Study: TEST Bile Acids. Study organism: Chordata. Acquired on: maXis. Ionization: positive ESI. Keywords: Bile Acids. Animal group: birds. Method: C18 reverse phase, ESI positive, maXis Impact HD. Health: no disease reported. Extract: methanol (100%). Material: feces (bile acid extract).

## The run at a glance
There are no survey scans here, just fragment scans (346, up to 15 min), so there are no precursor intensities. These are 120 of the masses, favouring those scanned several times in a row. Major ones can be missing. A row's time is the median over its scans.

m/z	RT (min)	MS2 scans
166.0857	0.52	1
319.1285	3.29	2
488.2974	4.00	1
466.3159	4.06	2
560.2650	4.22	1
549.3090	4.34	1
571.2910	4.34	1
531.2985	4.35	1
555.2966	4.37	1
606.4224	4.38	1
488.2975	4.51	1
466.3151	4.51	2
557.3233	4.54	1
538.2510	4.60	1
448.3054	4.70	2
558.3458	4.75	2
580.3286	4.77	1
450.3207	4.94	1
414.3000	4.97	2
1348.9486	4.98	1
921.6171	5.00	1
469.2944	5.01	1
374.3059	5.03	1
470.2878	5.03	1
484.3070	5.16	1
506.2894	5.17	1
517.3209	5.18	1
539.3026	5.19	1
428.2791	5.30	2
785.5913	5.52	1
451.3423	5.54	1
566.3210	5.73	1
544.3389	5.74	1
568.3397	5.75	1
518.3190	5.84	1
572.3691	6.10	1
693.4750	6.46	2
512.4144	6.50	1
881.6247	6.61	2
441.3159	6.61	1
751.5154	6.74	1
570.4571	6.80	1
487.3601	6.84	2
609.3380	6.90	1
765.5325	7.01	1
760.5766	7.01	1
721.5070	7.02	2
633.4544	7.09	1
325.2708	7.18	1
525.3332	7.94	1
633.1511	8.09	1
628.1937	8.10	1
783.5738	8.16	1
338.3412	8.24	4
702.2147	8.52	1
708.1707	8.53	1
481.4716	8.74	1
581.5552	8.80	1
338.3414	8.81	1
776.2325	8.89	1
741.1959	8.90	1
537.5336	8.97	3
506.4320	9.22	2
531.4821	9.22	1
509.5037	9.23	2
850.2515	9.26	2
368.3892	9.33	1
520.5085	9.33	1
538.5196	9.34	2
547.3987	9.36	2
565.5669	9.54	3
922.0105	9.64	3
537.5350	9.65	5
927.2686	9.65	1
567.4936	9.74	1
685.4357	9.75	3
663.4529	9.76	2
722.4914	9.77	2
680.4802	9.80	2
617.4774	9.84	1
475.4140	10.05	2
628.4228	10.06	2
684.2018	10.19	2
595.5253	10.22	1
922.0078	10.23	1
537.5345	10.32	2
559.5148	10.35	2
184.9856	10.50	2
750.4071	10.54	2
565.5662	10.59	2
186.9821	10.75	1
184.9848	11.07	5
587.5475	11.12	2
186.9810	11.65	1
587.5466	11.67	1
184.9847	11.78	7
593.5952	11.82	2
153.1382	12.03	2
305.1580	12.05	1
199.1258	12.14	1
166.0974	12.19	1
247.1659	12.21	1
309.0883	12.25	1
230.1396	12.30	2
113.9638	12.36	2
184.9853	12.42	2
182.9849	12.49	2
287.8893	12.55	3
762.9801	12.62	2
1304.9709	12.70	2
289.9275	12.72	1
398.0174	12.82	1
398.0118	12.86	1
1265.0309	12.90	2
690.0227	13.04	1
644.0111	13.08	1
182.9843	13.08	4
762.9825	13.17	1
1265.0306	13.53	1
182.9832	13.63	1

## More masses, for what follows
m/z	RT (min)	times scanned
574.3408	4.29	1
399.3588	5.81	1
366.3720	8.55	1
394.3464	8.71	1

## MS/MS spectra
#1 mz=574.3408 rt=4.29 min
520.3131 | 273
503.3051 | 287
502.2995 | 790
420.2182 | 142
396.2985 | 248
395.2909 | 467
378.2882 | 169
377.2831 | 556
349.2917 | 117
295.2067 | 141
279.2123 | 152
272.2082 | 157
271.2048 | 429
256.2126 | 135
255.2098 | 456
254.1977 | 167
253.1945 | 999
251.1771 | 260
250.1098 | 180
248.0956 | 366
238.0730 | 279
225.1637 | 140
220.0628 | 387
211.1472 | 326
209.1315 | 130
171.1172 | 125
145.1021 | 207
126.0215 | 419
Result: [M+H]+ of C29H51NO8S; probably CC(CCC(O)C(C)C(=O)NCCS(=O)(=O)O)C1CCC2C3C(O)CC4CC(O)CCC4(C)C3CC(O)C12C or a near isomer. Estimated probability 0.87. Likely class: Steroids and steroid derivatives.
Peak formulas, by exact mass:
  m/z 126.0215 C2H8NO3S+
  m/z 171.1172 C13H15+
  m/z 209.1315 C16H17+
  m/z 211.1472 C16H19+
  m/z 220.0628 C8H14NO4S+
  m/z 225.1637 C17H21+
  m/z 238.0730 C8H16NO5S+
  m/z 248.0956 C10H18NO4S+
  m/z 250.1098 C10H20NO4S+
  m/z 253.1945 C19H25+
  m/z 255.2098 C19H27+
  m/z 271.2048 C19H27O+
  m/z 349.2917 C23H41S+
  m/z 377.2831 C27H37O+
  m/z 502.2995 C29H44NO4S+

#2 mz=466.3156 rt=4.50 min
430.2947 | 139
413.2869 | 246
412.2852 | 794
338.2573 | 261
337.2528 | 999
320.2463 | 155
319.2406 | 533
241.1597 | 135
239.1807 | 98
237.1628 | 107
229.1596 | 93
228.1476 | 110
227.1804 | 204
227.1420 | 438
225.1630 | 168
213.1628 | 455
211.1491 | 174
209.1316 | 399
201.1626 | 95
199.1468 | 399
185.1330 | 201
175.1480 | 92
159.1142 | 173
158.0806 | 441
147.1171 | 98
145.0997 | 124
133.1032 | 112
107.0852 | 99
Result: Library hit: glycocholic acid; C26H43NO6; [M+H]+; C12C(O)CC3CC(O)CCC3(C)C1CC(O)C1(C)C(C(C)CCC(=O)NCC(=O)O)CCC21. Alternative with the same formula: glycohyocholic acid (CC(CCC(=O)NCC(=O)O)C1CCC2C3C(O)C(O)C4CC(O)CCC4(C)C3CCC12C). Compound class: Lipids and lipid-like molecules > Steroids and steroid derivatives.
Peak formulas, by exact mass:
  m/z 107.0852 C8H11+
  m/z 147.1171 C11H15+
  m/z 158.0806 C7H12NO3+
  m/z 185.1330 C14H17+
  m/z 199.1468 C15H19+
  m/z 201.1626 C15H21+
  m/z 209.1316 C16H17+
  m/z 213.1628 C16H21+
  m/z 225.1630 C17H21+
  m/z 227.1420 C16H19O+
  m/z 237.1628 C18H21+
  m/z 319.2406 C24H31+
  m/z 337.2528 C24H33O+
  m/z 412.2852 C26H38NO3+ (3 H2O lost)

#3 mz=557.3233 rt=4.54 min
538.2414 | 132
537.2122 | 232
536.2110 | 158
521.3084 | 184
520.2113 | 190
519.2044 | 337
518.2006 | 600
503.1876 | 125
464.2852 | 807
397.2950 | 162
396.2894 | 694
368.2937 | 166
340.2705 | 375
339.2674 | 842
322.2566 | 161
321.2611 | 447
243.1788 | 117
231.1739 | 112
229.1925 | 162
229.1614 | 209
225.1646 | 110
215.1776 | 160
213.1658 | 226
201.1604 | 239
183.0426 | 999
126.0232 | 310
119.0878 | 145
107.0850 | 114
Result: [M+H]+ of C28H48N2O7S; a weak lead is CC(CCC(=O)NCC(=O)NCCS(=O)(=O)O)C1CCC2C3CCC4CC(O)CCC4(C)C3CC(O)C12C or something close to it. Estimated probability 0.59. Likely class: Steroids and steroid derivatives.
Peak formulas, by exact mass:
  m/z 107.0850 C8H11+
  m/z 119.0878 C6H15S+
  m/z 183.0426 C4H11N2O4S+
  m/z 201.1604 C10H21N2O2+
  m/z 229.1614 C13H25OS+
  m/z 231.1739 C16H23O+
  m/z 321.2611 C21H37S+
  m/z 322.2566 C20H36NS+
  m/z 339.2674 C24H35O+
  m/z 368.2937 C25H38NO+
  m/z 396.2894 C26H38NO2+

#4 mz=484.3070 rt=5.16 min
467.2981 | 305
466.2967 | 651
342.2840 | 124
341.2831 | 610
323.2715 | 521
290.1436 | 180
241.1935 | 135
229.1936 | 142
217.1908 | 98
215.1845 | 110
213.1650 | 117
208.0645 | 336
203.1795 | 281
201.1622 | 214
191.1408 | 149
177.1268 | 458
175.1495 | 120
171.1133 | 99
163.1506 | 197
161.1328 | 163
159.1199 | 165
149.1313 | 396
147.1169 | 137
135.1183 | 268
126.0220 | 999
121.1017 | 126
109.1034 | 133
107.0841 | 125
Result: [M+H]+ of C26H45NO5S; best candidate, uncertain: Taurolithocholic acid, CC(CCC(=O)NCCS(=O)(=O)O)C1CCC2C3CCC4CC(O)CCC4(C)C3CCC12C. Estimated probability 0.57. Likely class: Steroids and steroid derivatives.
Peak formulas, by exact mass:
  m/z 121.1017 C9H13+
  m/z 126.0220 C2H8NO3S+
  m/z 147.1169 C11H15+
  m/z 149.1313 C11H17+
  m/z 159.1199 C9H19S+
  m/z 161.1328 C12H17+
  m/z 177.1268 C12H17O+
  m/z 203.1795 C15H23+
  m/z 341.2831 C24H37O+
  m/z 466.2967 C26H44NO4S+ (H2O lost)
Candidates for C26H45NO5S [M+H]+, with the chance of each:
  Taurolithocholic acid, CC(CCC(=O)NCCS(=O)(=O)O)C1CCC2C3CCC4CC(O)CCC4(C)C3CCC12C, p=57%
  CC(CCC(=O)NCCS(=O)(=O)O)C1CCC2C3CCC4CC(O)CCC4(C)C3CC(C)C12, p=4%
  not listed, p=39%

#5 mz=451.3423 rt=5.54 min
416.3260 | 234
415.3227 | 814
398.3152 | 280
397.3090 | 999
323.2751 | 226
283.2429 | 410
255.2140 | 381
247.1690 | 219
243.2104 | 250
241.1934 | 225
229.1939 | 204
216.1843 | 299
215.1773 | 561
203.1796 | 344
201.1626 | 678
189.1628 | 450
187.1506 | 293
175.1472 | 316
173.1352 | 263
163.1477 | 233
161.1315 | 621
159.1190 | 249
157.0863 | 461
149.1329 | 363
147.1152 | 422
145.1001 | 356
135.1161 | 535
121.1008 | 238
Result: Level 2: C27H46O5 | [M+H]+ | CC(CCC(O)C(C)C(=O)O)C1CCC2C3C(O)CC4CC(O)CCC4(C)C3CCC12C.
Peak formulas, by exact mass:
  m/z 121.1008 C9H13+
  m/z 135.1161 C10H15+
  m/z 145.1001 C11H13+
  m/z 149.1329 C11H17+
  m/z 157.0863 C8H13O3+
  m/z 161.1315 C12H17+
  m/z 163.1477 C12H19+
  m/z 175.1472 C13H19+
  m/z 189.1628 C14H21+
  m/z 201.1626 C15H21+
  m/z 203.1796 C15H23+
  m/z 229.1939 C17H25+
  m/z 243.2104 C18H27+
  m/z 397.3090 C27H41O2+ (3 H2O lost)

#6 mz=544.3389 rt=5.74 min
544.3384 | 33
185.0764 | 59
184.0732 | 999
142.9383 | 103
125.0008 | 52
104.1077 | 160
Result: lysophosphatidylcholine; LPC 20:4; C28H50NO7P; [M+H]+.
Peak formulas, by exact mass:
  m/z 104.1077 C5H14NO+
  m/z 184.0732 C5H15NO4P+
  m/z 544.3384 precursor

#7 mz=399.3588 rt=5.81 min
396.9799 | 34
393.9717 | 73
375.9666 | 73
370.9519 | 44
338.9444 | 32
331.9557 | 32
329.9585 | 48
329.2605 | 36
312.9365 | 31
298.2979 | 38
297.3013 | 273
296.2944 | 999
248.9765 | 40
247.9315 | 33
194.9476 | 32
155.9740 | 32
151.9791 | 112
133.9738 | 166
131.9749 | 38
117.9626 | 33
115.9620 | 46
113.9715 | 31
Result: [M+H]+ of C23H46N2O3; probably pendecamaine, CCCCCCCCCCCCCCCC(=O)NCCC[N+](C)(C)CC(=O)[O-] or a near isomer. Estimated probability 0.70.
Peak formulas, by exact mass:
  m/z 296.2944 C19H38NO+

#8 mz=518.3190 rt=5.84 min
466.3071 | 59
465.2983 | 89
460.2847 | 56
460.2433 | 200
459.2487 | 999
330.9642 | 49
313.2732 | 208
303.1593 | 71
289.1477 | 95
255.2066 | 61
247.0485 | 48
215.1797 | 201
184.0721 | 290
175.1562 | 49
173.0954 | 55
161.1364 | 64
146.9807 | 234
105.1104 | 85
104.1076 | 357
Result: Lipid LPC 16:0 (C24H50NO7P, [M+Na]+); chains and positions are not fixed. Estimated probability 0.92.
Peak formulas, by exact mass:
  m/z 104.1076 C5H14NO+
  m/z 146.9807 C2H5NaO4P+
  m/z 173.0954 C12H13O+
  m/z 215.1797 C16H23+
  m/z 313.2732 C19H37O3+
  m/z 459.2487 C21H41NaO7P+ (C3H9N lost)
  m/z 460.2433 C20H40NNaO7P+ (C4H10 lost)
  m/z 465.2983 C23H46O7P+ (CH4NNa lost)

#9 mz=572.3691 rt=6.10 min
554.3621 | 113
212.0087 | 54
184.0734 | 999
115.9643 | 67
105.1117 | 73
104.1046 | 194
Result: Tentatively the lipid LPC 22:4 (C30H54NO7P, [M+H]+). Estimated probability 0.51.
Peak formulas, by exact mass:
  m/z 184.0734 C5H15NO4P+

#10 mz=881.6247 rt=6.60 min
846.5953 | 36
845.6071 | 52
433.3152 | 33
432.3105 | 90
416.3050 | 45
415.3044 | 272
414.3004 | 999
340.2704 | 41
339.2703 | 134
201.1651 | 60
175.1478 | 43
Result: [M+H]+ of C52H84N2O9; best candidate, uncertain: CC(CCC(=O)NCC(=O)OC1CCC2(C)C(C1)CC(O)C1C2CCC2(C)C(C(C)CCC(=O)NCC(=O)O)CCC12)C1CCC2C3C(O)CC4CC(O)CCC4(C)C3CCC12C. Estimated probability 0.61. Likely class: Steroids and steroid derivatives.
Peak formulas, by exact mass:
  m/z 175.1478 C13H19+
  m/z 414.3004 C26H40NO3+
  m/z 432.3105 C26H42NO4+
Candidates for C52H84N2O9 [M+H]+, with the chance of each:
  CC(CCC(=O)NCC(=O)OC1CCC2(C)C(C1)CC(O)C1C2CCC2(C)C(C(C)CCC(=O)NCC(=O)O)CCC12)C1CCC2C3C(O)CC4CC(O)CCC4(C)C3CCC12C, p=61%
  CC(CCC(=O)NCC(=O)O)C1CCC2C3C(O)CC4CC(OC(=O)CNC(=O)CCC(C)C5CCC6C7CCC8CC(O)CCC8(C)C7CC(O)C56C)CCC4(C)C3CCC12C, p=10%
  CC(CCC(=O)NCC(=O)OC1CCC2(C)C(CCC3C2CC(O)C2(C)C(C(C)CCC(=O)NCC(=O)O)CCC32)C1)C1CCC2C3CCC4CC(O)CCC4(C)C3CC(O)C12C, p=3%
  not listed, p=26%

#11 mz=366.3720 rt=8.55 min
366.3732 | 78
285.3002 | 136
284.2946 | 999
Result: [M+H]+ of C24H47NO; probably N-cyclohexyloctadecanamide, CCCCCCCCCCCCCCCCCC(=O)NC1CCCCC1 or a near isomer. Estimated probability 0.77. Likely class: Fatty Acyls.
Peak formulas, by exact mass:
  m/z 284.2946 C18H38NO+ (C6H10 lost)
  m/z 366.3732 precursor

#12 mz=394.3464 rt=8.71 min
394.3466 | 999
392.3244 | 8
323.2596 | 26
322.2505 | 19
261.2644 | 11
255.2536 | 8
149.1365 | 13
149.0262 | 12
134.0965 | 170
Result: [M+H]+ of C28H43N; best candidate, uncertain: DODPA, CC(C)(C)CC(C)(C)c1ccc(Nc2ccc(C(C)(C)CC(C)(C)C)cc2)cc1. Estimated probability 0.68. Likely class: Benzene and substituted derivatives.
Peak formulas, by exact mass:
  m/z 134.0965 C9H12N+
  m/z 323.2596 C23H33N+•
  m/z 394.3466 precursor
Candidates for C28H43N [M+H]+, with the chance of each:
  DODPA, CC(C)(C)CC(C)(C)c1ccc(Nc2ccc(C(C)(C)CC(C)(C)C)cc2)cc1, p=68%
  CCCCCC(C)(C)c1ccc(Nc2ccc(C(C)(C)CCCCC)cc2)cc1, p=12%
  CCC(C)(C)C(C)(C)c1ccc(Nc2ccc(C(C)(C)C(C)(C)CC)cc2)cc1, p=4%
  not listed, p=16%

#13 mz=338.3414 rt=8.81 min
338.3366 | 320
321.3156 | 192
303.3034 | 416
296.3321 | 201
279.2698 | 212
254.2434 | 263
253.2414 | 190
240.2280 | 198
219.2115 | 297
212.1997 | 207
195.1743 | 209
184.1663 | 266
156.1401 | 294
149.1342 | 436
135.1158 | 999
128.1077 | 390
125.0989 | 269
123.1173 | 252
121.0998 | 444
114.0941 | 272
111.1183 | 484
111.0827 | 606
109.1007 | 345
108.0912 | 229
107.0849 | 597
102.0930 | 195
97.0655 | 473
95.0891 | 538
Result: Likely the lipid FA 22:1 amide (C22H43NO, [M+H]+).

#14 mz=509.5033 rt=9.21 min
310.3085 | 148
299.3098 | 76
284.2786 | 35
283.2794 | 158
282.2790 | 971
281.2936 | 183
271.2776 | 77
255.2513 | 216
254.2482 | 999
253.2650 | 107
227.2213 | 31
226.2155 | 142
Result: [M+H]+ of C32H64N2O2; a weak lead is N-[2-(tetradecanoylamino)ethyl]hexadecanamide, CCCCCCCCCCCCCCCC(=O)NCCNC(=O)CCCCCCCCCCCCC or something close to it. Estimated probability 0.50. Likely class: Fatty Acyls.
Peak formulas, by exact mass:
  m/z 226.2155 C14H28NO+
  m/z 254.2482 C16H32NO+
  m/z 281.2936 C18H37N2+
  m/z 282.2790 C18H36NO+

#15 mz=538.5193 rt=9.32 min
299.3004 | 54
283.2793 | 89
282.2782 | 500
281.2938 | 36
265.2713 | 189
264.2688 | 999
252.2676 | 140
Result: Cer 18:1;O2/16:0, C34H67NO3, [M+H]+; ceramide by its class-specific fragments.
Peak formulas, by exact mass:
  m/z 252.2676 C17H34N+
  m/z 264.2688 C18H34N+
  m/z 282.2782 C18H36NO+

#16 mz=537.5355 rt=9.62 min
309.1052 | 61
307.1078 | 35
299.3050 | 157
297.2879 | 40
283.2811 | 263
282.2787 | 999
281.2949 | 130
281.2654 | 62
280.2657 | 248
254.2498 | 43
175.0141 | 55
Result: C34H69N2O2+; most likely C34H68N2O2 as [M+H]+. No structure assigned. A better scan would help confirm this. Estimated probability 0.75.
Peak formulas, by exact mass:
  m/z 281.2949 C18H37N2+
  m/z 282.2787 C18H36NO+
  m/z 299.3050 C18H39N2O+
Candidates for C34H68N2O2 [M+H]+, with the chance of each:
  N-[2-(hexadecanoylamino)ethyl]hexadecanamide, CCCCCCCCCCCCCCCC(=O)NCCNC(=O)CCCCCCCCCCCCCCC, p=36%
  not listed, p=64%

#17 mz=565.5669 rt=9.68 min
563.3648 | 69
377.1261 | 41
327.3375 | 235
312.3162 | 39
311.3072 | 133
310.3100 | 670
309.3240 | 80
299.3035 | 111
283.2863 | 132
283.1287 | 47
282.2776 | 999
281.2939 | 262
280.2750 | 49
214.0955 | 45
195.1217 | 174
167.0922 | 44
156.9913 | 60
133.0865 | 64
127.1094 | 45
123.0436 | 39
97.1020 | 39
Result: [M+H]+ of C36H72N2O2; probably N-[2-(hexadecanoylamino)ethyl]octadecanamide, CCCCCCCCCCCCCCCCCC(=O)NCCNC(=O)CCCCCCCCCCCCCCC or a near isomer. Estimated probability 0.74. Likely class: Fatty Acyls. A better scan would help confirm this.
Peak formulas, by exact mass:
  m/z 281.2939 C18H37N2+
  m/z 282.2776 C18H36NO+
  m/z 310.3100 C20H40NO+
  m/z 327.3375 C20H43N2O+

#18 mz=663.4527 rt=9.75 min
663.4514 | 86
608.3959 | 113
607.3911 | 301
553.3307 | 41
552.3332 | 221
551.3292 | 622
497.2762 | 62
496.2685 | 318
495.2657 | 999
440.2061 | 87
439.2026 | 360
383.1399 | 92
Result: [M+H]+ of Tris(2,4-di-tert-butylphenyl)phosphate (C42H63O4P); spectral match. CC(C)(C)c1cc(C(C)(C)C)ccc1OP(=O)(Oc1ccc(C(C)(C)C)cc1C(C)(C)C)Oc1ccc(C(C)(C)C)cc1C(C)(C)C. Belongs to Organic acids and derivatives / Organic phosphoric acids and derivatives.
Peak formulas, by exact mass:
  m/z 383.1399 C22H24O4P+
  m/z 439.2026 C26H32O4P+
  m/z 495.2657 C30H40O4P+
  m/z 551.3292 C34H48O4P+
  m/z 607.3911 C38H56O4P+ (C4H8 lost)
  m/z 663.4514 precursor

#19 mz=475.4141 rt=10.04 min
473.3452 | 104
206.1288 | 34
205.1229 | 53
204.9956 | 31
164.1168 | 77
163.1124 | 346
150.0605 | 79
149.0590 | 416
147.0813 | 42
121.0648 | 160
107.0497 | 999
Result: [M+H]+ of C31H54O3; a weak lead is octadecyl 3-(3-tert-butyl-4-hydroxyphenyl)propanoate, CCCCCCCCCCCCCCCCCCOC(=O)CCc1ccc(O)c(C(C)(C)C)c1 or something close to it. Estimated probability 0.68. Likely class: Fatty Acyls.
Peak formulas, by exact mass:
  m/z 107.0497 C7H7O+
  m/z 121.0648 C8H9O+
  m/z 149.0590 C9H9O2+
  m/z 163.1124 C11H15O+
  m/z 205.1229 C13H17O2+

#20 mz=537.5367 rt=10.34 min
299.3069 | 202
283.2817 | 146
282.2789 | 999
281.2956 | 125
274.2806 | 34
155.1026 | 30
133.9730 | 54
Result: [M+H]+ of C34H68N2O2; a weak lead is N-[2-(hexadecanoylamino)ethyl]hexadecanamide, CCCCCCCCCCCCCCCC(=O)NCCNC(=O)CCCCCCCCCCCCCCC or something close to it. A better scan would help confirm this. Estimated probability 0.57.
Peak formulas, by exact mass:
  m/z 281.2956 C18H37N2+
  m/z 282.2789 C18H36NO+

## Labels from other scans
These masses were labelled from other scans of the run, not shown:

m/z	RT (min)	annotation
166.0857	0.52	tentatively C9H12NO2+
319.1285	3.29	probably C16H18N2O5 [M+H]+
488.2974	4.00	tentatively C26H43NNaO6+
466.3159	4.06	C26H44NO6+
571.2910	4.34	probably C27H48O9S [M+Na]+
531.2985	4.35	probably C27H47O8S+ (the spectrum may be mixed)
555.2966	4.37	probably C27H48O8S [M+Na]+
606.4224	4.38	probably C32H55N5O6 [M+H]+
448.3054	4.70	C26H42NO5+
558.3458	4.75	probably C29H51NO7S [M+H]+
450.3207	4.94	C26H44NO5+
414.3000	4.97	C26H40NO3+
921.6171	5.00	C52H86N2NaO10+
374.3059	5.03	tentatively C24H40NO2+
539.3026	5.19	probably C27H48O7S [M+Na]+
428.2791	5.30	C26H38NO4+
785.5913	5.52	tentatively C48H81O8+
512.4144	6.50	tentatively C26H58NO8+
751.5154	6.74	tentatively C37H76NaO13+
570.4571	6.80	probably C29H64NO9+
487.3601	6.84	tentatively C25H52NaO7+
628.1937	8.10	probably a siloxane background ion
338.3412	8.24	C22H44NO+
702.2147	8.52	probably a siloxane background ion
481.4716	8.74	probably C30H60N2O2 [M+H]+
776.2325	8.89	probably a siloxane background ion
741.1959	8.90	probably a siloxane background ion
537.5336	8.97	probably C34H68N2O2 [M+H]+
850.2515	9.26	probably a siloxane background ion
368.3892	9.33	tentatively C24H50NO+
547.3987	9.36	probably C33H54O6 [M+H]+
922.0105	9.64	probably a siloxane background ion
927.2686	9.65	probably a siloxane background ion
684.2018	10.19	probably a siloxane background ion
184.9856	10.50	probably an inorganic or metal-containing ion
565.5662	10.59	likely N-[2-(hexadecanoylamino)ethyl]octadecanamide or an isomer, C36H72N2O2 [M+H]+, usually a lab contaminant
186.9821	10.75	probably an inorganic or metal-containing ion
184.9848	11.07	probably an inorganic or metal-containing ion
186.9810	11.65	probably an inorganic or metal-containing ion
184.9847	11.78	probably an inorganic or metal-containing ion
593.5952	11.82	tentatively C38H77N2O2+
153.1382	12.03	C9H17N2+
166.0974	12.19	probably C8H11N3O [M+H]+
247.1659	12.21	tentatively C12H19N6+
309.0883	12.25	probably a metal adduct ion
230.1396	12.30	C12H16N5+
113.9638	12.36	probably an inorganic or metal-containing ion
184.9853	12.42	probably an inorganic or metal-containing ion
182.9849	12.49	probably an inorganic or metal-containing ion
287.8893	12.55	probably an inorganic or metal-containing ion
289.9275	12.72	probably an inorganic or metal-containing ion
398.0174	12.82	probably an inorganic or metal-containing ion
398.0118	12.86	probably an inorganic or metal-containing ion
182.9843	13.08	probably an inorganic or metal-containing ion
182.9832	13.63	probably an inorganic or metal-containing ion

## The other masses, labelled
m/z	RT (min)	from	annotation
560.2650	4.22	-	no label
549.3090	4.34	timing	probably [M+H]+ of the molecule that gives 571.2910 (C27H48O9S)
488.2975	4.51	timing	probably [M+Na]+ of the molecule that gives 466.3151 (putatively glycocholic acid or an isomer)
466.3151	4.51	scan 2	putatively glycocholic acid or an isomer, C26H43NO6 [M+H]+
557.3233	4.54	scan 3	tentatively CC(CCC(=O)NCC(=O)NCCS(=O)(=O)O)C1CCC2C3CCC4CC(O)CCC4(C)C3CC(O)C12C or an isomer, C28H48N2O7S [M+H]+
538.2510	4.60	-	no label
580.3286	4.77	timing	probably [M+Na]+ of the molecule that gives 558.3458 (C29H51NO7S)
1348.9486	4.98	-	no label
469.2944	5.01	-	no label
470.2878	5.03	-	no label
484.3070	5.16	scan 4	tentatively Taurolithocholic acid, C26H45NO5S [M+H]+
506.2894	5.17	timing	probably [M+Na]+ of the molecule that gives 484.3070 (tentatively Taurolithocholic acid)
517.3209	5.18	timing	probably [M+H]+ of the molecule that gives 539.3026 (C27H48O7S)
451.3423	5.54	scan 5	putatively CC(CCC(O)C(C)C(=O)O)C1CCC2C3C(O)CC4CC(O)CCC4(C)C3CCC12C, C27H46O5 [M+H]+
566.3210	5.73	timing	probably [M+Na]+ of the molecule that gives 544.3389 (LPC 20:4)
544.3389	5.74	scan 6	LPC 20:4, C28H50NO7P [M+H]+
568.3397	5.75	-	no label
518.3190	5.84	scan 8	LPC 16:0, C24H50NO7P [M+Na]+
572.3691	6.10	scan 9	tentatively LPC 22:4, C30H54NO7P [M+H]+
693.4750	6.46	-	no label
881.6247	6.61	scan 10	tentatively CC(CCC(=O)NCC(=O)OC1CCC2(C)C(C1)CC(O)C1C2CCC2(C)C(C(C)CCC(=O)NCC(=O)O)CCC12)C1CCC2C3C(O)CC4CC(O)CCC4(C)C3CCC12C, C52H84N2O9 [M+H]+
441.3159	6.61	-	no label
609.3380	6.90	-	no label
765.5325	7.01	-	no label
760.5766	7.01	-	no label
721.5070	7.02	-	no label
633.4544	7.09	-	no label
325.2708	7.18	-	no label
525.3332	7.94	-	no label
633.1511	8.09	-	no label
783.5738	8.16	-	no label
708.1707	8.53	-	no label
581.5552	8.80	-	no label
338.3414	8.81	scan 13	likely FA 22:1 amide, C22H43NO [M+H]+, usually a lab contaminant
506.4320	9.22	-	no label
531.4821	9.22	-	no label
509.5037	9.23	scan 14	tentatively N-[2-(tetradecanoylamino)ethyl]hexadecanamide or an isomer, C32H64N2O2 [M+H]+, usually a lab contaminant
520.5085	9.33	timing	probably [M+H-H2O]+ of the molecule that gives 538.5196 (Cer 18:1;O2/16:0)
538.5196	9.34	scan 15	Cer 18:1;O2/16:0, C34H67NO3 [M+H]+
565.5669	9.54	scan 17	likely N-[2-(hexadecanoylamino)ethyl]octadecanamide or an isomer, C36H72N2O2 [M+H]+, usually a lab contaminant
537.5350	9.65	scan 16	probably C34H68N2O2 [M+H]+
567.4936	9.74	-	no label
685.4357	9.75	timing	probably [M+Na]+ of the molecule that gives 663.4529 (putatively Tris(2,4-di-tert-butylphenyl)phosphate), usually a lab contaminant
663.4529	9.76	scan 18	putatively Tris(2,4-di-tert-butylphenyl)phosphate, C42H63O4P [M+H]+, usually a lab contaminant
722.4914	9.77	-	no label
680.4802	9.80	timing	probably [M+NH4]+ of the molecule that gives 663.4529 (putatively Tris(2,4-di-tert-butylphenyl)phosphate), usually a lab contaminant
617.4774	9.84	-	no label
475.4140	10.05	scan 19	tentatively octadecyl 3-(3-tert-butyl-4-hydroxyphenyl)propanoate or an isomer, C31H54O3 [M+H]+, usually a lab contaminant
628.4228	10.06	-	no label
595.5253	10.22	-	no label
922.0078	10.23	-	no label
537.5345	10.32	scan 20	tentatively N-[2-(hexadecanoylamino)ethyl]hexadecanamide or an isomer, C34H68N2O2 [M+H]+, usually a lab contaminant
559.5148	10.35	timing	probably [M+Na]+ of the molecule that gives 537.5345 (tentatively N-[2-(hexadecanoylamino)ethyl]hexadecanamide or an isomer), usually a lab contaminant
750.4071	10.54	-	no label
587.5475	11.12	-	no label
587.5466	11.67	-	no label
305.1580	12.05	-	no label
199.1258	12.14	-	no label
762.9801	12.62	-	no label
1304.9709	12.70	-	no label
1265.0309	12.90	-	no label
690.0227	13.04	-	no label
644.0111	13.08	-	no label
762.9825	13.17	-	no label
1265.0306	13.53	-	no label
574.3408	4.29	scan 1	likely CC(CCC(O)C(C)C(=O)NCCS(=O)(=O)O)C1CCC2C3C(O)CC4CC(O)CCC4(C)C3CC(O)C12C or an isomer, C29H51NO8S [M+H]+
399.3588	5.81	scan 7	likely pendecamaine or an isomer, C23H46N2O3 [M+H]+, usually a lab contaminant
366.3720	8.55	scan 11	likely N-cyclohexyloctadecanamide or an isomer, C24H47NO [M+H]+, usually a lab contaminant
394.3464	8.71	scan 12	tentatively DODPA, C28H43N [M+H]+, usually a lab contaminant

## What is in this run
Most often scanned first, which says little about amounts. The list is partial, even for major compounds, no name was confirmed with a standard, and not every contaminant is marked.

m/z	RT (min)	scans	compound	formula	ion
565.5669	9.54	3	likely N-[2-(hexadecanoylamino)ethyl]octadecanamide or an isomer, usually a lab contaminant	C36H72N2O2	[M+H]+
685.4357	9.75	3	putatively Tris(2,4-di-tert-butylphenyl)phosphate, usually a lab contaminant	C42H63O4P	probably [M+Na]+
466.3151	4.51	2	putatively glycocholic acid or an isomer	C26H43NO6	[M+H]+
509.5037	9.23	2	tentatively N-[2-(tetradecanoylamino)ethyl]hexadecanamide or an isomer, usually a lab contaminant	C32H64N2O2	[M+H]+
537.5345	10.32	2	tentatively N-[2-(hexadecanoylamino)ethyl]hexadecanamide or an isomer, usually a lab contaminant	C34H68N2O2	[M+H]+
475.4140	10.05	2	tentatively octadecyl 3-(3-tert-butyl-4-hydroxyphenyl)propanoate or an isomer, usually a lab contaminant	C31H54O3	[M+H]+
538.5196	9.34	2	Cer 18:1;O2/16:0	C34H67NO3	[M+H]+
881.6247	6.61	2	tentatively CC(CCC(=O)NCC(=O)OC1CCC2(C)C(C1)CC(O)C1C2CCC2(C)C(C(C)CCC(=O)NCC(=O)O)CCC12)C1CCC2C3C(O)CC4CC(O)CCC4(C)C3CCC12C	C52H84N2O9	[M+H]+
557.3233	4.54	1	tentatively CC(CCC(=O)NCC(=O)NCCS(=O)(=O)O)C1CCC2C3CCC4CC(O)CCC4(C)C3CC(O)C12C or an isomer	C28H48N2O7S	[M+H]+
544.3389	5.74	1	LPC 20:4	C28H50NO7P	[M+H]+
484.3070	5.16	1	tentatively Taurolithocholic acid	C26H45NO5S	[M+H]+
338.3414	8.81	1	likely FA 22:1 amide, usually a lab contaminant	C22H43NO	[M+H]+
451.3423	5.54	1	putatively CC(CCC(O)C(C)C(=O)O)C1CCC2C3C(O)CC4CC(O)CCC4(C)C3CCC12C	C27H46O5	[M+H]+
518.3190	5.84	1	LPC 16:0	C24H50NO7P	[M+Na]+
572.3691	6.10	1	tentatively LPC 22:4	C30H54NO7P	[M+H]+
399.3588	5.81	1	likely pendecamaine or an isomer, usually a lab contaminant	C23H46N2O3	[M+H]+
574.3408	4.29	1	likely CC(CCC(O)C(C)C(=O)NCCS(=O)(=O)O)C1CCC2C3C(O)CC4CC(O)CCC4(C)C3CC(O)C12C or an isomer	C29H51NO8S	[M+H]+
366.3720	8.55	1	likely N-cyclohexyloctadecanamide or an isomer, usually a lab contaminant	C24H47NO	[M+H]+
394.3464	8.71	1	tentatively DODPA, usually a lab contaminant	C28H43N	[M+H]+